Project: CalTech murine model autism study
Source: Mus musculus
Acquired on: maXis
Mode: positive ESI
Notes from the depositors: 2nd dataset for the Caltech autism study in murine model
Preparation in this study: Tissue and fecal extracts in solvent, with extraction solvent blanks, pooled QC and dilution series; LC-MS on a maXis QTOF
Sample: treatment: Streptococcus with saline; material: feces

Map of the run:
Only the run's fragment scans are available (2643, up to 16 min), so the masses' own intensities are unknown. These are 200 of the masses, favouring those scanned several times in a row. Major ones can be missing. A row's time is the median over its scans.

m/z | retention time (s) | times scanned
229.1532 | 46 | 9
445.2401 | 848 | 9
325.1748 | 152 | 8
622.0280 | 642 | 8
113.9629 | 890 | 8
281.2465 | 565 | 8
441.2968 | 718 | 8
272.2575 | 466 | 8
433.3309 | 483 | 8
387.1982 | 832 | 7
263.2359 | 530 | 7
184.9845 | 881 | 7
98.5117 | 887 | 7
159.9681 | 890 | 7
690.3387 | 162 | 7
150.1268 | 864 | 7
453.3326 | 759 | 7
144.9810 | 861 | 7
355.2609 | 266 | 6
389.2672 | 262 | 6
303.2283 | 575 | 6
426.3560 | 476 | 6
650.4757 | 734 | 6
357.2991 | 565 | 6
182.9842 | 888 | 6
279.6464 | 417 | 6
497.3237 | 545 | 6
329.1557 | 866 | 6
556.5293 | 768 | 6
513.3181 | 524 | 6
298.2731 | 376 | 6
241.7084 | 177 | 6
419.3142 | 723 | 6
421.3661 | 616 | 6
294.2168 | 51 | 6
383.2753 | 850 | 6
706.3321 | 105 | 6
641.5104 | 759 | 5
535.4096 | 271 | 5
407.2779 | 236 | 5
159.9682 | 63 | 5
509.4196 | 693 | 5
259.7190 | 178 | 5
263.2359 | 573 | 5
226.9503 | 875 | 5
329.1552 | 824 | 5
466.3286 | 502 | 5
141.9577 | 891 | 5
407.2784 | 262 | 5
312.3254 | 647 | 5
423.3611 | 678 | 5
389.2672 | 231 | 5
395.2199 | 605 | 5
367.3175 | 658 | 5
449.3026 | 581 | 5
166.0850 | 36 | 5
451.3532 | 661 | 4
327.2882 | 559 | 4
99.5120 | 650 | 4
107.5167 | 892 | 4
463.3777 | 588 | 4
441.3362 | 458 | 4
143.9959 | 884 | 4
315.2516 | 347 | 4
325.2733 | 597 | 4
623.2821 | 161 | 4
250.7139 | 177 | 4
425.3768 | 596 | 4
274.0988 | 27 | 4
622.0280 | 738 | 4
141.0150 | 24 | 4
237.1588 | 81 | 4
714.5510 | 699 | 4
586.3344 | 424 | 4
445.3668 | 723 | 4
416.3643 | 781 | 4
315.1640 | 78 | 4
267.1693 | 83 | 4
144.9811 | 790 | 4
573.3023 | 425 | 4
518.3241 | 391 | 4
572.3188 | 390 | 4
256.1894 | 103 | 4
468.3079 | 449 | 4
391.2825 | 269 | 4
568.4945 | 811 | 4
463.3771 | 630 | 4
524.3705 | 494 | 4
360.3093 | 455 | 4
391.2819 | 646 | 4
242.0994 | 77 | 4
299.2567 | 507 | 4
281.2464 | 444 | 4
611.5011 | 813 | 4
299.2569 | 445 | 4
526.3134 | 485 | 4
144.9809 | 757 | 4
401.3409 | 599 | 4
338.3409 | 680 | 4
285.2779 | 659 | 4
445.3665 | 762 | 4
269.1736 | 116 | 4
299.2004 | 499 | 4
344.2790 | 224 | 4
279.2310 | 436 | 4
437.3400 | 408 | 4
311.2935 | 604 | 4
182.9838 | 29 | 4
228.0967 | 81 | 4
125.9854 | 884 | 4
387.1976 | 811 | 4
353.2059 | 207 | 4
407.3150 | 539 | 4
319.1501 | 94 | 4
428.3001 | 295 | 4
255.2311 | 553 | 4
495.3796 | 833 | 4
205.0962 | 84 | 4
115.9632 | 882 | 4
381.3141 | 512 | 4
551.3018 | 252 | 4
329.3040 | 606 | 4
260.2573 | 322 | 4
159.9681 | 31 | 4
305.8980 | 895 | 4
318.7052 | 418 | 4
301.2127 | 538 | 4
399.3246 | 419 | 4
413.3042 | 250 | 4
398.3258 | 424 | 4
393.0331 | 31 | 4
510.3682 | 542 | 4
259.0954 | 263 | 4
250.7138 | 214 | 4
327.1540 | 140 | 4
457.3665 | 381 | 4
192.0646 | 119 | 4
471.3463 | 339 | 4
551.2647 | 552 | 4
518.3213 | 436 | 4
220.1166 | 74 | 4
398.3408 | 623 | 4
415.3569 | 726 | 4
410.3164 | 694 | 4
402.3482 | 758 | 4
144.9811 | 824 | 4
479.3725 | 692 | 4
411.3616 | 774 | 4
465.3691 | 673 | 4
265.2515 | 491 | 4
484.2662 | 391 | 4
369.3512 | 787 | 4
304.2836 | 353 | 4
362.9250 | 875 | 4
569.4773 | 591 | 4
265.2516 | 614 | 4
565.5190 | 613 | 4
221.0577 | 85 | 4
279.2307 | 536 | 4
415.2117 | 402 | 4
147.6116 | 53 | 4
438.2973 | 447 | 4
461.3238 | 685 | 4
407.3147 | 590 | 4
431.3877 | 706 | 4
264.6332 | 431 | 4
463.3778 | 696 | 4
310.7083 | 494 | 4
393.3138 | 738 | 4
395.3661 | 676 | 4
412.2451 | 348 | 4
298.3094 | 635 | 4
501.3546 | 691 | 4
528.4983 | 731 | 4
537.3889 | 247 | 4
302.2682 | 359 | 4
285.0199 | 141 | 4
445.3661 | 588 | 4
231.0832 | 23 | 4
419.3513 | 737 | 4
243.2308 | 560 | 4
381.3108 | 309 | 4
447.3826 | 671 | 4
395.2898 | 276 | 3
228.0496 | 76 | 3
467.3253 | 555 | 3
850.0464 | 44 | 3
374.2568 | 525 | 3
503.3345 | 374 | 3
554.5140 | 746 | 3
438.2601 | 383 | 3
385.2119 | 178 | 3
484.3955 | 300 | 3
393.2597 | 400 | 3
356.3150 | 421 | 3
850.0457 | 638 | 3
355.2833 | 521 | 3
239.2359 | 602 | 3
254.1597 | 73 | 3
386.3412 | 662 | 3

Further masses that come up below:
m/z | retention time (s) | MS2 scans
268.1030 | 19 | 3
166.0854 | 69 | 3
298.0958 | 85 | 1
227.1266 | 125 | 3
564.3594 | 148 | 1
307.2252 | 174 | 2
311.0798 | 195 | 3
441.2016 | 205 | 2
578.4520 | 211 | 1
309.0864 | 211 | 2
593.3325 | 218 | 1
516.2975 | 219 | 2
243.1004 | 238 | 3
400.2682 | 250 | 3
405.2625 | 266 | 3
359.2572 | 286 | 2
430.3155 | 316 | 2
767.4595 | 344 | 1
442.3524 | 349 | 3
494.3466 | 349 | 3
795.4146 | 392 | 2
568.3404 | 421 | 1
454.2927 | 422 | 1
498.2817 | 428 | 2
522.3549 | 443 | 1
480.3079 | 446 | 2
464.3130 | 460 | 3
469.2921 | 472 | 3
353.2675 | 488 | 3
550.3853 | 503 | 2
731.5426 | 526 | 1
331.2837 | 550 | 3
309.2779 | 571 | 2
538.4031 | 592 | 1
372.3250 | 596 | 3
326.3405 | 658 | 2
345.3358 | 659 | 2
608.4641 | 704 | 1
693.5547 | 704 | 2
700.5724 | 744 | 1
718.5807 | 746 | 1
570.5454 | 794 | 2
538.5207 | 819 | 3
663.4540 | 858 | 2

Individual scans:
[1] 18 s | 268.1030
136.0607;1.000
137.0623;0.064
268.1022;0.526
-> C10H13N5O4, seen as [M+H]+; assigned to Adenosine, Nc1ncnc2c1ncn2C1OC(CO)C(O)C1O.
Peaks: 268.1022: C10H14N5O4+ (precursor); 136.0607: C5H6N5+ protonated adenine
Candidates for C10H13N5O4 [M+H]+, with the chance of each: 0.92 Adenosine, Nc1ncnc2c1ncn2C1OC(CO)C(O)C1O; 0.08 not listed

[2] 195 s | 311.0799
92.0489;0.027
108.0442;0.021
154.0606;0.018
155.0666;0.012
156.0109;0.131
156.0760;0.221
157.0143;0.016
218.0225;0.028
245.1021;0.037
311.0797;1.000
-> [M+H]+, C12H14N4O4S, COc1cc(NS(=O)(=O)c2ccc(N)cc2)nc(OC)n1, Sulfadimethoxine [level 2] Alternative with the same formula: Sulfadoxine (COc1ncnc(NS(=O)(=O)c2ccc(N)cc2)c1OC).
Peaks: 311.0797: C12H15N4O4S+ (precursor); 245.1021: C12H13N4O2+ loss of H2O2S; 218.0225: C6H8N3O4S+ loss of C6H7N; 156.0760: C6H10N3O2+; 156.0109: C6H6NO2S+; 154.0606: C6H8N3O2+; 108.0442: C6H6NO+; 92.0489: C6H6N+

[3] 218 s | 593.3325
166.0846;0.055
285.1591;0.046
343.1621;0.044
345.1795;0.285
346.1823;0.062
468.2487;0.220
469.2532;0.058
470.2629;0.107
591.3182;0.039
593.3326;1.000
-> Tentatively Urobilinogen, CCC1=C(C)C(Cc2[nH]c(Cc3[nH]c(CC4NC(=O)C(C)=C4CC)c(C)c3CCC(=O)O)c(CCC(=O)O)c2C)NC1=O (C33H44N4O6, [M+H]+).
Peaks: 593.3326: C33H45N4O6+ (precursor); 470.2629: C26H36N3O5+; 345.1795: C19H25N2O4+; 343.1621: C19H23N2O4+; 285.1591: C17H21N2O2+; 166.0846: C9H12NO2+
Candidates for C33H44N4O6 [M+H]+, with the chance of each: 0.57 Urobilinogen, CCC1=C(C)C(Cc2[nH]c(Cc3[nH]c(CC4NC(=O)C(C)=C4CC)c(C)c3CCC(=O)O)c(CCC(=O)O)c2C)NC1=O; 0.04 CCC=C(C)C(Cc1[nH]c(C=C2N=C(CC3NC(=O)C(C)=C3CC)C(C)=C2CCC(=O)O)c(CCC(=O)O)c1C)NC=O; 0.04 CCC1=C(C)C(Cc2[nH]c(Cc3[nH]c(CC4NC(=O)C(CC)=C4C)c(C)c3CCC(=O)O)c(CCC(=O)O)c2C)NC1=O; 0.35 not listed

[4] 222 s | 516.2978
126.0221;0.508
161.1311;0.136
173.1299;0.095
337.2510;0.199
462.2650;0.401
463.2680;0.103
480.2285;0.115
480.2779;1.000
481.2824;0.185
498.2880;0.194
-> taurohyocholic acid, CC(CCC(=O)NCCS(=O)(=O)O)C1CCC2C3C(O)C(O)C4CC(O)CCC4(C)C3CCC12C or a close isomer (C26H45NO7S, [M+H]+).
Peaks: 498.2880: C26H44NO6S+ loss of H2O; 480.2779: C26H42NO5S+ loss of 2 H2O; 462.2650: C26H40NO4S+ loss of 3 H2O; 337.2510: C24H33O+; 161.1311: C12H17+; 126.0221: C2H8NO3S+
Candidates for C26H45NO7S [M+H]+, with the chance of each: 0.29 taurohyocholic acid, CC(CCC(=O)NCCS(=O)(=O)O)C1CCC2C3C(O)C(O)C4CC(O)CCC4(C)C3CCC12C; 0.07 CC(CCC(=O)NCCS(=O)(=O)O)C1CCC2C3CC(O)C4CC(O)CCC4(C)C3CC(O)C12C; 0.05 CC(CCC(=O)NCCS(=O)(=O)O)C1CCC2C3(O)CCC4CC(O)CCC4(C)C3CC(O)C12C; 0.59 not listed

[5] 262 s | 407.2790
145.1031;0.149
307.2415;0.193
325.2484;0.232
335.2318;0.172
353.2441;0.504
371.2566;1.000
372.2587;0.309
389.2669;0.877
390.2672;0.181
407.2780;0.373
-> Tentative: 3-alpha-7-beta-12-keto (C24H38O5, [M+H]+), CC(CCC(=O)O)C1CCC2C3C(O)CC4CC(O)CCC4(C)C3CC(=O)C12C, or a close isomer.
Peaks: 407.2780: C24H39O5+ (precursor); 389.2669: C24H37O4+ loss of H2O; 371.2566: C24H35O3+ loss of 2 H2O; 353.2441: C24H33O2+ loss of 3 H2O; 307.2415: C23H31+

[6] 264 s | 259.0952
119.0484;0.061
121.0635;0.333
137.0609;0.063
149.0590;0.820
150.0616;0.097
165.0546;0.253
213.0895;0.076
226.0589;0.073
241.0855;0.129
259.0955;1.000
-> C15H14O4, seen as [M+H]+; assigned to O-Desmethylangolensin, CC(C(=O)c1ccc(O)cc1O)c1ccc(O)cc1. Likely class: Stilbenes.
Peaks: 259.0955: C15H15O4+ (precursor); 241.0855: C15H13O3+ loss of H2O; 213.0895: C14H13O2+ loss of CH2O2; 165.0546: C9H9O3+ (piece *C(C)C(=O)c1ccc(O)cc1O); 149.0590: C9H9O2+ (piece *C(=O)C(C)c1ccc(O)cc1); 121.0635: C8H9O+ (piece *C(C)c1ccc(O)cc1); 119.0484: C8H7O+
Candidates for C15H14O4 [M+H]+, with the chance of each: 0.94 O-Desmethylangolensin, CC(C(=O)c1ccc(O)cc1O)c1ccc(O)cc1; 0.06 not listed

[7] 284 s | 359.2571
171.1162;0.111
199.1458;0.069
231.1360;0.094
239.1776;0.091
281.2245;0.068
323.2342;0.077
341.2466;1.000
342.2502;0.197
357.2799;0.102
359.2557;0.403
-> C23H38O5, [M+H-2H2O]+, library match (level 2). SMILES CC(CC(=O)O)C1CCC2C3C(O)CC4CC(O)CCC4(C)C3CC(O)C12C.
Peaks: 359.2557: C23H35O3+ (precursor); 341.2466: C23H33O2+ loss of H2O; 323.2342: C23H31O+ loss of 2 H2O; 281.2245: C21H29+ loss of C2H6O3; 239.1776: C18H23+; 231.1360: C15H19O2+; 171.1162: C13H15+

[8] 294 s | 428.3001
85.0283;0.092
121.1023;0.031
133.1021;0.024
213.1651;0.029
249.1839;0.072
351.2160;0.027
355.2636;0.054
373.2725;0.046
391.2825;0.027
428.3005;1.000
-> Lipid: CAR 16:2;O2 (C23H41NO6, [M+H]+).
Peaks: 428.3005: C23H42NO6+ (precursor); 351.2160: C20H31O5+; 249.1839: C16H25O2+; 85.0283: C4H5O2+

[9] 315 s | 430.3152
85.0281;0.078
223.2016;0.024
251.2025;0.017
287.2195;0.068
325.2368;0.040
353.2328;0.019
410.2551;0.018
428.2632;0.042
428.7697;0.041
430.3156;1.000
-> Level 3: CAR 16:1;O2 | C23H43NO6 | [M+H]+.
Peaks: 430.3156: C23H44NO6+ (precursor); 325.2368: C19H33O4+; 287.2195: C16H31O4+; 85.0281: C4H5O2+

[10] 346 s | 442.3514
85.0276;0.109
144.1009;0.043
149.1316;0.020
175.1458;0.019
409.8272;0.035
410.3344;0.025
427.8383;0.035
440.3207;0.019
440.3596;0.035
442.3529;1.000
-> CAR 18:1;O, C25H47NO5, [M+H]+; acylcarnitine by its class-specific fragments.
Peaks: 442.3529: C25H48NO5+ (precursor); 149.1316: C11H17+; 144.1009: C7H14NO2+; 85.0276: C4H5O2+

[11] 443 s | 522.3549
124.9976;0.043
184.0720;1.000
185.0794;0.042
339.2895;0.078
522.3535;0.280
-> Level 3: LPC 18:1 | C26H52NO7P | [M+H]+.
Peaks: 522.3535: C26H53NO7P+ (precursor); 339.2895: C21H39O3+; 185.0794: C9H13O4+; 184.0720: C5H15NO4P+

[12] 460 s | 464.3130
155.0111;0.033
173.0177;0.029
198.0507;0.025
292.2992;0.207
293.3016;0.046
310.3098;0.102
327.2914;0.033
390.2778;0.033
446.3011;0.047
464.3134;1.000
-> Tentative: LPE O-18:2 (C23H46NO6P, [M+H]+).
Peaks: 464.3134: C23H47NO6P+ (precursor); 446.3011: C23H45NO5P+ loss of H2O; 310.3098: C20H40NO+; 292.2992: C20H38N+; 198.0507: C5H13NO5P+

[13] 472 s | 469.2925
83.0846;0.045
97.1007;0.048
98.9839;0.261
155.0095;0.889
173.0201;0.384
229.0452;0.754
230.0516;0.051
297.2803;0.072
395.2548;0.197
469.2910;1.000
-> [M+H]+ of LPG O-16:1, C22H45O8P.
Peaks: 469.2910: C22H46O8P+ (precursor); 395.2548: C19H40O6P+ loss of C3H6O2; 229.0452: C6H14O7P+; 173.0201: C3H10O6P+; 155.0095: C3H8O5P+; 98.9839: H4O4P+; 97.1007: C7H13+; 83.0846: C6H11+

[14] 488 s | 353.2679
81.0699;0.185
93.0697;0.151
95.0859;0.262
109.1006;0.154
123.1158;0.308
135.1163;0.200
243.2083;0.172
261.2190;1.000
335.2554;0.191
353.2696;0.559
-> C21H36O4, seen as [M+H]+: MG 18:3.
Peaks: 353.2696: C21H37O4+ (precursor); 335.2554: C21H35O3+ loss of H2O; 261.2190: C18H29O+ loss of C3H8O3; 243.2083: C18H27+; 135.1163: C10H15+; 123.1158: C9H15+; 109.1006: C8H13+; 95.0859: C7H11+; 93.0697: C7H9+

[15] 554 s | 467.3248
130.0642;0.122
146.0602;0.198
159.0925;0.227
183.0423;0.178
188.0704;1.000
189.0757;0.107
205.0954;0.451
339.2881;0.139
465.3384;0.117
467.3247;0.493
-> [M+H]+ of C29H42N2O3. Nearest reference: FA 18:2 amide of tryptophan; the fit is partial.
Peaks: 467.3247: C29H43N2O3+ (precursor); 205.0954: C11H13N2O2+; 188.0704: C11H10NO2+; 146.0602: C9H8NO+; 130.0642: C9H8N+

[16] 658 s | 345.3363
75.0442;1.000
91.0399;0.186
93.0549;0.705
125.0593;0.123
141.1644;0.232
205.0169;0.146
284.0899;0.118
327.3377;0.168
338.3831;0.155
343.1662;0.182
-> A weak lead: MG O-18:0, C21H44O3, [M+H]+.
Peaks: 93.0549: C3H9O3+; 75.0442: C3H7O2+

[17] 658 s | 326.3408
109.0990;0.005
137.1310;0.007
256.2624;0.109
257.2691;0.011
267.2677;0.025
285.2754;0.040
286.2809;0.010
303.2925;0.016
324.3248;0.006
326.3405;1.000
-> Tentatively amylamine-C16:0, CCCCCCCCCCCCCCCC(=O)NCCCCC or a related isomer (C21H43NO, [M+H]+).
Peaks: 326.3405: C21H44NO+ (precursor); 267.2677: C18H35O+ loss of C3H9N; 256.2624: C16H34NO+ loss of C5H10; 137.1310: C10H17+
Candidates for C21H43NO [M+H]+, with the chance of each: 0.09 amylamine-C16:0, CCCCCCCCCCCCCCCC(=O)NCCCCC; 0.04 CCCCCCCCCCCCCCCC(=O)NCC(C)CC (in silico); 0.04 N-(3-methylbutyl)hexadecanamide, CCCCCCCCCCCCCCCC(=O)NCCC(C)C; 0.83 not listed

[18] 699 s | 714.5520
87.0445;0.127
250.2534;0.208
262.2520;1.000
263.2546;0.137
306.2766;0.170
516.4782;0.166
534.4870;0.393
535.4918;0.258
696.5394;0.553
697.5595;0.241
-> Likely the lipid HexCer 34:2;O3 (C40H75NO9, [M+H]+).
Peaks: 696.5394: C40H74NO8+ loss of H2O; 534.4870: C34H64NO3+; 306.2766: C20H36NO+; 262.2520: C18H32N+; 87.0445: C4H7O2+

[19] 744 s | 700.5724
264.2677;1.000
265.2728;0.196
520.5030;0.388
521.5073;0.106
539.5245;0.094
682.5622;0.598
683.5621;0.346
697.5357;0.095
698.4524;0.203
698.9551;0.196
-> The fragments point to hexosylceramide: HexCer 18:1;O2/16:0, C40H77NO8, [M+H]+. Double-bond positions are not determined.
Peaks: 682.5622: C40H76NO7+ loss of H2O; 264.2677: C18H34N+

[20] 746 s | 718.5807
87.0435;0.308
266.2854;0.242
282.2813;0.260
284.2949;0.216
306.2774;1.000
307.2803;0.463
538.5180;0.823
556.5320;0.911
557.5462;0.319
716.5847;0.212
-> Likely the lipid HexCer 34:0;O3 (C40H79NO9, [M+H]+).

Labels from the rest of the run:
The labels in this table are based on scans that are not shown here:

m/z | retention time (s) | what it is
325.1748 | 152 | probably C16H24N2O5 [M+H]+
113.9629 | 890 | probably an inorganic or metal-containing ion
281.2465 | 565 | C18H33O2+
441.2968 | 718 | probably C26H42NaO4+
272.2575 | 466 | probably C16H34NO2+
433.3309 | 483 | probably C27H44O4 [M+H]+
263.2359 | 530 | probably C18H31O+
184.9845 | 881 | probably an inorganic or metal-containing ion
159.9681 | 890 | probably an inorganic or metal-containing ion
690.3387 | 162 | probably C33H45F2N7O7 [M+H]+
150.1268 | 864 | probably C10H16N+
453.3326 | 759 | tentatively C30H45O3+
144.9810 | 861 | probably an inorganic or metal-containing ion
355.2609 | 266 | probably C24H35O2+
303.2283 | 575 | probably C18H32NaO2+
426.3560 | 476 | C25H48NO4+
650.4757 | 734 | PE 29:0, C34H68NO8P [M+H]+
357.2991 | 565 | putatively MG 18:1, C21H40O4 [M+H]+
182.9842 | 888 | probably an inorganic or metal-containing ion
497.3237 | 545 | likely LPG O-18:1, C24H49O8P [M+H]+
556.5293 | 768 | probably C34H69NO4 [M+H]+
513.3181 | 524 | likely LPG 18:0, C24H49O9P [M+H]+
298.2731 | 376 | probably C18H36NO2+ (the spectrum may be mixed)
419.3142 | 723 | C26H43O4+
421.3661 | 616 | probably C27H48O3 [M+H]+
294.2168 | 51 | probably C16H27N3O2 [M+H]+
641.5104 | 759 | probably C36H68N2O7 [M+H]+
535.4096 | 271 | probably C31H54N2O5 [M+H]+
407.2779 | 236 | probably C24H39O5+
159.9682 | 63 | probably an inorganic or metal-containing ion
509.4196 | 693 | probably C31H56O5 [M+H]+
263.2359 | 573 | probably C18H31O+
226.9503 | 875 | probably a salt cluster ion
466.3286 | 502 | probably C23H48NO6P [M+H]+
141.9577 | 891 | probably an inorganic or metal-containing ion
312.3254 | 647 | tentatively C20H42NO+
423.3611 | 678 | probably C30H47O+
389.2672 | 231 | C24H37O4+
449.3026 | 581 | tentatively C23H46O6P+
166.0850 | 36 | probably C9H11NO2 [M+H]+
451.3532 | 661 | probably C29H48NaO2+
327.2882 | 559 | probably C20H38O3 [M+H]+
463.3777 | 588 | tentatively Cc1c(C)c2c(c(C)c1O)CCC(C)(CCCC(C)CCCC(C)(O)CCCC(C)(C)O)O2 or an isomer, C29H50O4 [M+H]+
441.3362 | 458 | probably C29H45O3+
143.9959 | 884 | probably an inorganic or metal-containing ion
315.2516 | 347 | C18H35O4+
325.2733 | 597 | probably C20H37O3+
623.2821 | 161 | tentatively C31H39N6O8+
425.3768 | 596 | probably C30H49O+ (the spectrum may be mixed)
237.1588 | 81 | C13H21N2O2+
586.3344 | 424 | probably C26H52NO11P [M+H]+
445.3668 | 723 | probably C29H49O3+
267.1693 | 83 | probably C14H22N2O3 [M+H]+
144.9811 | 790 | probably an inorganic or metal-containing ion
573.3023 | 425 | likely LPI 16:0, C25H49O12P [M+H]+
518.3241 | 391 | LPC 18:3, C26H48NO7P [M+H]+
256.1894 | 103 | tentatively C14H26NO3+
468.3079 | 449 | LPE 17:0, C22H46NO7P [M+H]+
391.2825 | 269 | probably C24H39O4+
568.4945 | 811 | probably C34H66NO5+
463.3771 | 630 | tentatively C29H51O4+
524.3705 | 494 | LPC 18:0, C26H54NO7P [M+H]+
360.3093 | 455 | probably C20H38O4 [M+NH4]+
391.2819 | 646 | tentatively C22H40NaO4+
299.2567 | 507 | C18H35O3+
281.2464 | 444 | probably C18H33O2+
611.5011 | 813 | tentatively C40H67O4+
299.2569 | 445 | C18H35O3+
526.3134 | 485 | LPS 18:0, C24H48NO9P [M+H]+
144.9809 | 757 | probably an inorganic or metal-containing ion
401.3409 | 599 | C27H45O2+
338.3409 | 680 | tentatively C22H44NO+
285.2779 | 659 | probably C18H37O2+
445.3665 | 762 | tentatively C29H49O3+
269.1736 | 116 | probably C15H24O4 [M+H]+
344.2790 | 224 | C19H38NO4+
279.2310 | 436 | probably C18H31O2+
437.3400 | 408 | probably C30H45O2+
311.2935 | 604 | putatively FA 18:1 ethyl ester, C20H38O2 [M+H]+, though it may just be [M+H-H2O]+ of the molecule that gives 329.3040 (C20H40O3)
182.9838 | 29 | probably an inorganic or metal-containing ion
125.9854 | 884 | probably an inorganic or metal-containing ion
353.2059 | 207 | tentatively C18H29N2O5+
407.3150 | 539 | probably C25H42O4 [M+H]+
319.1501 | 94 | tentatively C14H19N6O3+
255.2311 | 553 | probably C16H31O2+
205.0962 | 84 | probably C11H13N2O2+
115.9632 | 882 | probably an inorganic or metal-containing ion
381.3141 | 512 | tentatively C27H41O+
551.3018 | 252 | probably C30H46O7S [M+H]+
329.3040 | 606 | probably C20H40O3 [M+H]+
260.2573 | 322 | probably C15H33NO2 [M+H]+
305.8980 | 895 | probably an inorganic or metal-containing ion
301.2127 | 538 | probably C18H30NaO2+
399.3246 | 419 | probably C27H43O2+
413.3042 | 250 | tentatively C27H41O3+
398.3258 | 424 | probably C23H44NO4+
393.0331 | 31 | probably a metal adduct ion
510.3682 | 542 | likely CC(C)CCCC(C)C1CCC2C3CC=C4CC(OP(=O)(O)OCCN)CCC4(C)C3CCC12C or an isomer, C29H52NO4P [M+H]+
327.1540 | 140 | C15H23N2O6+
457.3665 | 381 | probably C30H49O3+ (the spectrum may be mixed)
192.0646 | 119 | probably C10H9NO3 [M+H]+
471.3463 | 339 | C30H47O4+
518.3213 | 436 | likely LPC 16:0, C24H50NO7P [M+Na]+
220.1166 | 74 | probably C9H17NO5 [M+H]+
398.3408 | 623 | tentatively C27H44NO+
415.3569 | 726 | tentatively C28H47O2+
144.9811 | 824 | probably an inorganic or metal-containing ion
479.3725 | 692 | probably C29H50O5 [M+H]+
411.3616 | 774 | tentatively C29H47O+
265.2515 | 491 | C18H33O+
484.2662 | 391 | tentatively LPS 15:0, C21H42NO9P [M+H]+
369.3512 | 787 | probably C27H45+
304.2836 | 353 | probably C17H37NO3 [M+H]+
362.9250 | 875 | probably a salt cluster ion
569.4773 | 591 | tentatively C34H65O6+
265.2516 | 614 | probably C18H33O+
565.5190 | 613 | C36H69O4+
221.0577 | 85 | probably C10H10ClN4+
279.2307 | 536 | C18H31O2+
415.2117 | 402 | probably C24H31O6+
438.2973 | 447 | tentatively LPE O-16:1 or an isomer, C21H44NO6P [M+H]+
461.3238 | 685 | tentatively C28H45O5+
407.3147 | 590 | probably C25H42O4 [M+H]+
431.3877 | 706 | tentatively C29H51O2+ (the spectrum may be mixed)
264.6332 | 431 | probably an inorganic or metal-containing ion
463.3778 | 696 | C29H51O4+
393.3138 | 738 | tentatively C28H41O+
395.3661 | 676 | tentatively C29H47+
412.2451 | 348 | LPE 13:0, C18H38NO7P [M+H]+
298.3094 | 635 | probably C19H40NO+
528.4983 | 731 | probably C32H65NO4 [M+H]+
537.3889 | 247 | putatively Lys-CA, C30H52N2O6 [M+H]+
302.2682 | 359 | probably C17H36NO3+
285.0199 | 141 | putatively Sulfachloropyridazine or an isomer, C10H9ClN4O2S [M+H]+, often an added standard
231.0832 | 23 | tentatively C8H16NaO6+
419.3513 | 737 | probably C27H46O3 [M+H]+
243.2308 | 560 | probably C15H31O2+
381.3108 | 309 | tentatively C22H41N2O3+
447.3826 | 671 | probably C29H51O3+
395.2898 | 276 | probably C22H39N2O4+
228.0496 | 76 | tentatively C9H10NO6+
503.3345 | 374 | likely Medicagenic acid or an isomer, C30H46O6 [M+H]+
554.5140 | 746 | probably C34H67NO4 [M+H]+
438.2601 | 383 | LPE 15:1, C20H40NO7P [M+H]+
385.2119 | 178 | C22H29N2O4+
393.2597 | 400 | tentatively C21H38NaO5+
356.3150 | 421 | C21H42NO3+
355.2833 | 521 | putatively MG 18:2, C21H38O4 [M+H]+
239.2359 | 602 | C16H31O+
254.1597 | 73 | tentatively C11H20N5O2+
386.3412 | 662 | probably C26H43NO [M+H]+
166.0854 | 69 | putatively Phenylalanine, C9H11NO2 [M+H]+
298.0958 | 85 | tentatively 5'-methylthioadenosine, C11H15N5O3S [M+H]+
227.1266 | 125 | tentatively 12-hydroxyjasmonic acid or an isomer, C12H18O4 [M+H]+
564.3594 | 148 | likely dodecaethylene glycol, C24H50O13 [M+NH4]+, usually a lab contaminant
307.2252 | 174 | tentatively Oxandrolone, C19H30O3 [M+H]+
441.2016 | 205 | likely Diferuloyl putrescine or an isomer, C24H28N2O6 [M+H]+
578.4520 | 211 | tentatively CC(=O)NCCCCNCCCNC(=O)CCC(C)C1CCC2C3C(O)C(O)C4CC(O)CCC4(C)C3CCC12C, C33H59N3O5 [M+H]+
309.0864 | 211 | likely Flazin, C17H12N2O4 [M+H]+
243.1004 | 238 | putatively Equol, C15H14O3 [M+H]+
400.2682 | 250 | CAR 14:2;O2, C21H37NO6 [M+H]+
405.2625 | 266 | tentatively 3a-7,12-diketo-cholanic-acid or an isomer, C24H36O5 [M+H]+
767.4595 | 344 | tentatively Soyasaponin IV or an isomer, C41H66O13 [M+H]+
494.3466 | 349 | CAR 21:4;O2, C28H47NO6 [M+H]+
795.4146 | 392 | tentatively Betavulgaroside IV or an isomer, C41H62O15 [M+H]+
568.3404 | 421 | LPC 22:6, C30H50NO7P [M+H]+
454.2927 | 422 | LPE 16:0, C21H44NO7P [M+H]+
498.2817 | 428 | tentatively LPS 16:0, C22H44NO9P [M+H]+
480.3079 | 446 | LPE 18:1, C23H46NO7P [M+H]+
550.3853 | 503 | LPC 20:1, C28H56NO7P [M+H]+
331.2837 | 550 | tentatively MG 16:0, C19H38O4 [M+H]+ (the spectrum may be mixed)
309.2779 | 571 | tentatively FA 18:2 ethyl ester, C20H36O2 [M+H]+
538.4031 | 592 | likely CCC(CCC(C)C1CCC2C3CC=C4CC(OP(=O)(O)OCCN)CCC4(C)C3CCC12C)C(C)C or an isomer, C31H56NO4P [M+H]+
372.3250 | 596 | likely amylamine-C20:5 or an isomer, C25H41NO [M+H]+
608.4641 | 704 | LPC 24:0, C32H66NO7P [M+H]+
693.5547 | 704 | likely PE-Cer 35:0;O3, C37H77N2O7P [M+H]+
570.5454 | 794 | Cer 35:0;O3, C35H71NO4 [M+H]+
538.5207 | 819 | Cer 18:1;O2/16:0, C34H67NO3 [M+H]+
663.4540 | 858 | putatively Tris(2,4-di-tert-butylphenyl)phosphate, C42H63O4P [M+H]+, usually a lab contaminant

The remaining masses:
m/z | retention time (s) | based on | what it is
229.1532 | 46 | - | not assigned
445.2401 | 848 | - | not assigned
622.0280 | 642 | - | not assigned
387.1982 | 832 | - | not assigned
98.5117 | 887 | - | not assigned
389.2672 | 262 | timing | probably [M+H-H2O]+ of the molecule that gives 407.2784 (tentatively 3-alpha-7-beta-12-keto or an isomer)
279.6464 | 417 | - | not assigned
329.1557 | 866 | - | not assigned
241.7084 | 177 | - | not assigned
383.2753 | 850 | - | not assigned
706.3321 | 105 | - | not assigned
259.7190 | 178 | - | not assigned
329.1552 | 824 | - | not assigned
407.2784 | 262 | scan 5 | tentatively 3-alpha-7-beta-12-keto or an isomer, C24H38O5 [M+H]+
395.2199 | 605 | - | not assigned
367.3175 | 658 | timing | probably [M+Na]+ of the molecule that gives 345.3358 (tentatively MG O-18:0)
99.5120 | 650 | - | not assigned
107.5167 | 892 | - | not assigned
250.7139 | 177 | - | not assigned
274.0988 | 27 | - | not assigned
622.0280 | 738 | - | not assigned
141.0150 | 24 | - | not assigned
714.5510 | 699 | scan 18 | likely HexCer 34:2;O3, C40H75NO9 [M+H]+
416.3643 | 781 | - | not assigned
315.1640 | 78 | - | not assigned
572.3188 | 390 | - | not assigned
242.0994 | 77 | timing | probably [M+Na]+ of the molecule that gives 220.1166 (C9H17NO5)
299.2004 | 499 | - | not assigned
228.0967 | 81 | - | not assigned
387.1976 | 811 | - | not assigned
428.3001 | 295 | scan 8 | CAR 16:2;O2, C23H41NO6 [M+H]+
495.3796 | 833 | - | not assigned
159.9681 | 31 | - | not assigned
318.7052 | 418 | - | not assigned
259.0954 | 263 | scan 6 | O-Desmethylangolensin, C15H14O4 [M+H]+
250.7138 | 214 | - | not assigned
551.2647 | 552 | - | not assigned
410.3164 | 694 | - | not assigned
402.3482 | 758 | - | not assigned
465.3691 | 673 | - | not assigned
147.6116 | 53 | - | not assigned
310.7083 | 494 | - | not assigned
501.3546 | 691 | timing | probably [M+Na]+ of the molecule that gives 479.3725 (C29H50O5)
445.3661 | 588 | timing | probably [M+H-H2O]+ of the molecule that gives 463.3777 (C29H50O4)
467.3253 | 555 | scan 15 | tentatively FA 18:2 amide of tryptophan or an isomer, C29H42N2O3 [M+H]+
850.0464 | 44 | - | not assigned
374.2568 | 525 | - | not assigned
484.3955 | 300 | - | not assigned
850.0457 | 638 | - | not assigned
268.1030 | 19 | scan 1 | Adenosine, C10H13N5O4 [M+H]+
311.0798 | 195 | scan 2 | putatively Sulfadimethoxine or an isomer, C12H14N4O4S [M+H]+, often an added standard
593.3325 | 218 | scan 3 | tentatively Urobilinogen, C33H44N4O6 [M+H]+
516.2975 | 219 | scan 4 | taurohyocholic acid or an isomer, C26H45NO7S [M+H]+
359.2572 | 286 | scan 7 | putatively CC(CC(=O)O)C1CCC2C3C(O)CC4CC(O)CCC4(C)C3CC(O)C12C, C23H38O5 [M+H-2H2O]+
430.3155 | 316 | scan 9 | CAR 16:1;O2, C23H43NO6 [M+H]+
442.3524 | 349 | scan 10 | CAR 18:1;O, C25H47NO5 [M+H]+
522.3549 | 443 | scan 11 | LPC 18:1, C26H52NO7P [M+H]+
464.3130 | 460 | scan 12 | tentatively LPE O-18:2 or an isomer, C23H46NO6P [M+H]+
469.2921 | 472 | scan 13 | LPG O-16:1, C22H45O8P [M+H]+
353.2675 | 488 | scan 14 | putatively MG 18:3, C21H36O4 [M+H]+
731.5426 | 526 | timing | probably [2M+Na]+ of the molecule that gives 355.2833 (putatively MG 18:2)
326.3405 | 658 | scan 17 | tentatively amylamine-C16:0 or an isomer, C21H43NO [M+H]+, usually a lab contaminant
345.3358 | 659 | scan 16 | tentatively MG O-18:0, C21H44O3 [M+H]+
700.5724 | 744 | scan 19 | HexCer 18:1;O2/16:0, C40H77NO8 [M+H]+
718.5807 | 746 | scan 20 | likely HexCer 34:0;O3, C40H79NO9 [M+H]+

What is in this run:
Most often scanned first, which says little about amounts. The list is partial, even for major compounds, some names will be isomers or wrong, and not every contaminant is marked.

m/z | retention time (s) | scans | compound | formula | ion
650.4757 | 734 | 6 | PE 29:0 | C34H68NO8P | [M+H]+
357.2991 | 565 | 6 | putatively MG 18:1 | C21H40O4 | [M+H]+
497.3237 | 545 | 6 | likely LPG O-18:1 | C24H49O8P | [M+H]+
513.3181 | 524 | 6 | likely LPG 18:0 | C24H49O9P | [M+H]+
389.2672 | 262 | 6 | tentatively 3-alpha-7-beta-12-keto or an isomer | C24H38O5 | probably [M+H-H2O]+
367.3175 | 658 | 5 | tentatively MG O-18:0 | C21H44O3 | probably [M+Na]+
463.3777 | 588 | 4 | tentatively Cc1c(C)c2c(c(C)c1O)CCC(C)(CCCC(C)CCCC(C)(O)CCCC(C)(C)O)O2 or an isomer | C29H50O4 | [M+H]+
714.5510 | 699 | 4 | likely HexCer 34:2;O3 | C40H75NO9 | [M+H]+
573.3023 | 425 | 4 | likely LPI 16:0 | C25H49O12P | [M+H]+
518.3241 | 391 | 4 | LPC 18:3 | C26H48NO7P | [M+H]+
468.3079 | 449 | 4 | LPE 17:0 | C22H46NO7P | [M+H]+
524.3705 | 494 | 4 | LPC 18:0 | C26H54NO7P | [M+H]+
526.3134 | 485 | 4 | LPS 18:0 | C24H48NO9P | [M+H]+
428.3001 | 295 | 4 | CAR 16:2;O2 | C23H41NO6 | [M+H]+
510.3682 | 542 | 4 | likely CC(C)CCCC(C)C1CCC2C3CC=C4CC(OP(=O)(O)OCCN)CCC4(C)C3CCC12C or an isomer | C29H52NO4P | [M+H]+
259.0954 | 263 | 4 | O-Desmethylangolensin | C15H14O4 | [M+H]+
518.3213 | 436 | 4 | likely LPC 16:0 | C24H50NO7P | [M+Na]+
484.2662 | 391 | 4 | tentatively LPS 15:0 | C21H42NO9P | [M+H]+
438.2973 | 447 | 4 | tentatively LPE O-16:1 or an isomer | C21H44NO6P | [M+H]+
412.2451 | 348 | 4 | LPE 13:0 | C18H38NO7P | [M+H]+
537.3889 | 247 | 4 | putatively Lys-CA | C30H52N2O6 | [M+H]+
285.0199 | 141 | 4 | putatively Sulfachloropyridazine or an isomer, often an added standard | C10H9ClN4O2S | [M+H]+
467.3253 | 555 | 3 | tentatively FA 18:2 amide of tryptophan or an isomer | C29H42N2O3 | [M+H]+
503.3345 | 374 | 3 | likely Medicagenic acid or an isomer | C30H46O6 | [M+H]+
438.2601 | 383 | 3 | LPE 15:1 | C20H40NO7P | [M+H]+
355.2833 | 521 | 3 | putatively MG 18:2 | C21H38O4 | [M+H]+
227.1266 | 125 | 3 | tentatively 12-hydroxyjasmonic acid or an isomer | C12H18O4 | [M+H]+
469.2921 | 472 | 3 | LPG O-16:1 | C22H45O8P | [M+H]+
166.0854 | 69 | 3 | putatively Phenylalanine | C9H11NO2 | [M+H]+
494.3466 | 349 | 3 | CAR 21:4;O2 | C28H47NO6 | [M+H]+
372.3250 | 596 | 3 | likely amylamine-C20:5 or an isomer | C25H41NO | [M+H]+
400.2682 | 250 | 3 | CAR 14:2;O2 | C21H37NO6 | [M+H]+
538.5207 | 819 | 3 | Cer 18:1;O2/16:0 | C34H67NO3 | [M+H]+
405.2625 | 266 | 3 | tentatively 3a-7,12-diketo-cholanic-acid or an isomer | C24H36O5 | [M+H]+
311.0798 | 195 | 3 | putatively Sulfadimethoxine or an isomer, often an added standard | C12H14N4O4S | [M+H]+
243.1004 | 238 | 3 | putatively Equol | C15H14O3 | [M+H]+
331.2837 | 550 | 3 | tentatively MG 16:0 (the spectrum may be mixed) | C19H38O4 | [M+H]+
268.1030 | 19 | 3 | Adenosine | C10H13N5O4 | [M+H]+
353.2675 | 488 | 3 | putatively MG 18:3 | C21H36O4 | [M+H]+
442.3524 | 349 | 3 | CAR 18:1;O | C25H47NO5 | [M+H]+
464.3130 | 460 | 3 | tentatively LPE O-18:2 or an isomer | C23H46NO6P | [M+H]+
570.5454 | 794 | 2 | Cer 35:0;O3 | C35H71NO4 | [M+H]+
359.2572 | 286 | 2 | putatively CC(CC(=O)O)C1CCC2C3C(O)CC4CC(O)CCC4(C)C3CC(O)C12C | C23H38O5 | [M+H-2H2O]+
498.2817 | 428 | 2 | tentatively LPS 16:0 | C22H44NO9P | [M+H]+
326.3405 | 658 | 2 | tentatively amylamine-C16:0 or an isomer, usually a lab contaminant | C21H43NO | [M+H]+
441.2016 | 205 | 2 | likely Diferuloyl putrescine or an isomer | C24H28N2O6 | [M+H]+
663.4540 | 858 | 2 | putatively Tris(2,4-di-tert-butylphenyl)phosphate, usually a lab contaminant | C42H63O4P | [M+H]+
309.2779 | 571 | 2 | tentatively FA 18:2 ethyl ester | C20H36O2 | [M+H]+
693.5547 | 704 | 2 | likely PE-Cer 35:0;O3 | C37H77N2O7P | [M+H]+
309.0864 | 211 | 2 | likely Flazin | C17H12N2O4 | [M+H]+
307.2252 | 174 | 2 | tentatively Oxandrolone | C19H30O3 | [M+H]+
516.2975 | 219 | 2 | taurohyocholic acid or an isomer | C26H45NO7S | [M+H]+
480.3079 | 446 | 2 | LPE 18:1 | C23H46NO7P | [M+H]+
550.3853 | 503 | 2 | LPC 20:1 | C28H56NO7P | [M+H]+
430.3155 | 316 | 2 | CAR 16:1;O2 | C23H43NO6 | [M+H]+
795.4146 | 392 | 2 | tentatively Betavulgaroside IV or an isomer | C41H62O15 | [M+H]+
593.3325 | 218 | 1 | tentatively Urobilinogen | C33H44N4O6 | [M+H]+
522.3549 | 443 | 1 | LPC 18:1 | C26H52NO7P | [M+H]+
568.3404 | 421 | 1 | LPC 22:6 | C30H50NO7P | [M+H]+
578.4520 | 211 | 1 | tentatively CC(=O)NCCCCNCCCNC(=O)CCC(C)C1CCC2C3C(O)C(O)C4CC(O)CCC4(C)C3CCC12C | C33H59N3O5 | [M+H]+
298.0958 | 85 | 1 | tentatively 5'-methylthioadenosine | C11H15N5O3S | [M+H]+
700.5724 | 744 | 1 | HexCer 18:1;O2/16:0 | C40H77NO8 | [M+H]+
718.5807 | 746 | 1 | likely HexCer 34:0;O3 | C40H79NO9 | [M+H]+
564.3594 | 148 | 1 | likely dodecaethylene glycol, usually a lab contaminant | C24H50O13 | [M+NH4]+
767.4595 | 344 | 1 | tentatively Soyasaponin IV or an isomer | C41H66O13 | [M+H]+
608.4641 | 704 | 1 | LPC 24:0 | C32H66NO7P | [M+H]+
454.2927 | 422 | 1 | LPE 16:0 | C21H44NO7P | [M+H]+
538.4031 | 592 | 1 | likely CCC(CCC(C)C1CCC2C3CC=C4CC(OP(=O)(O)OCCN)CCC4(C)C3CCC12C)C(C)C or an isomer | C31H56NO4P | [M+H]+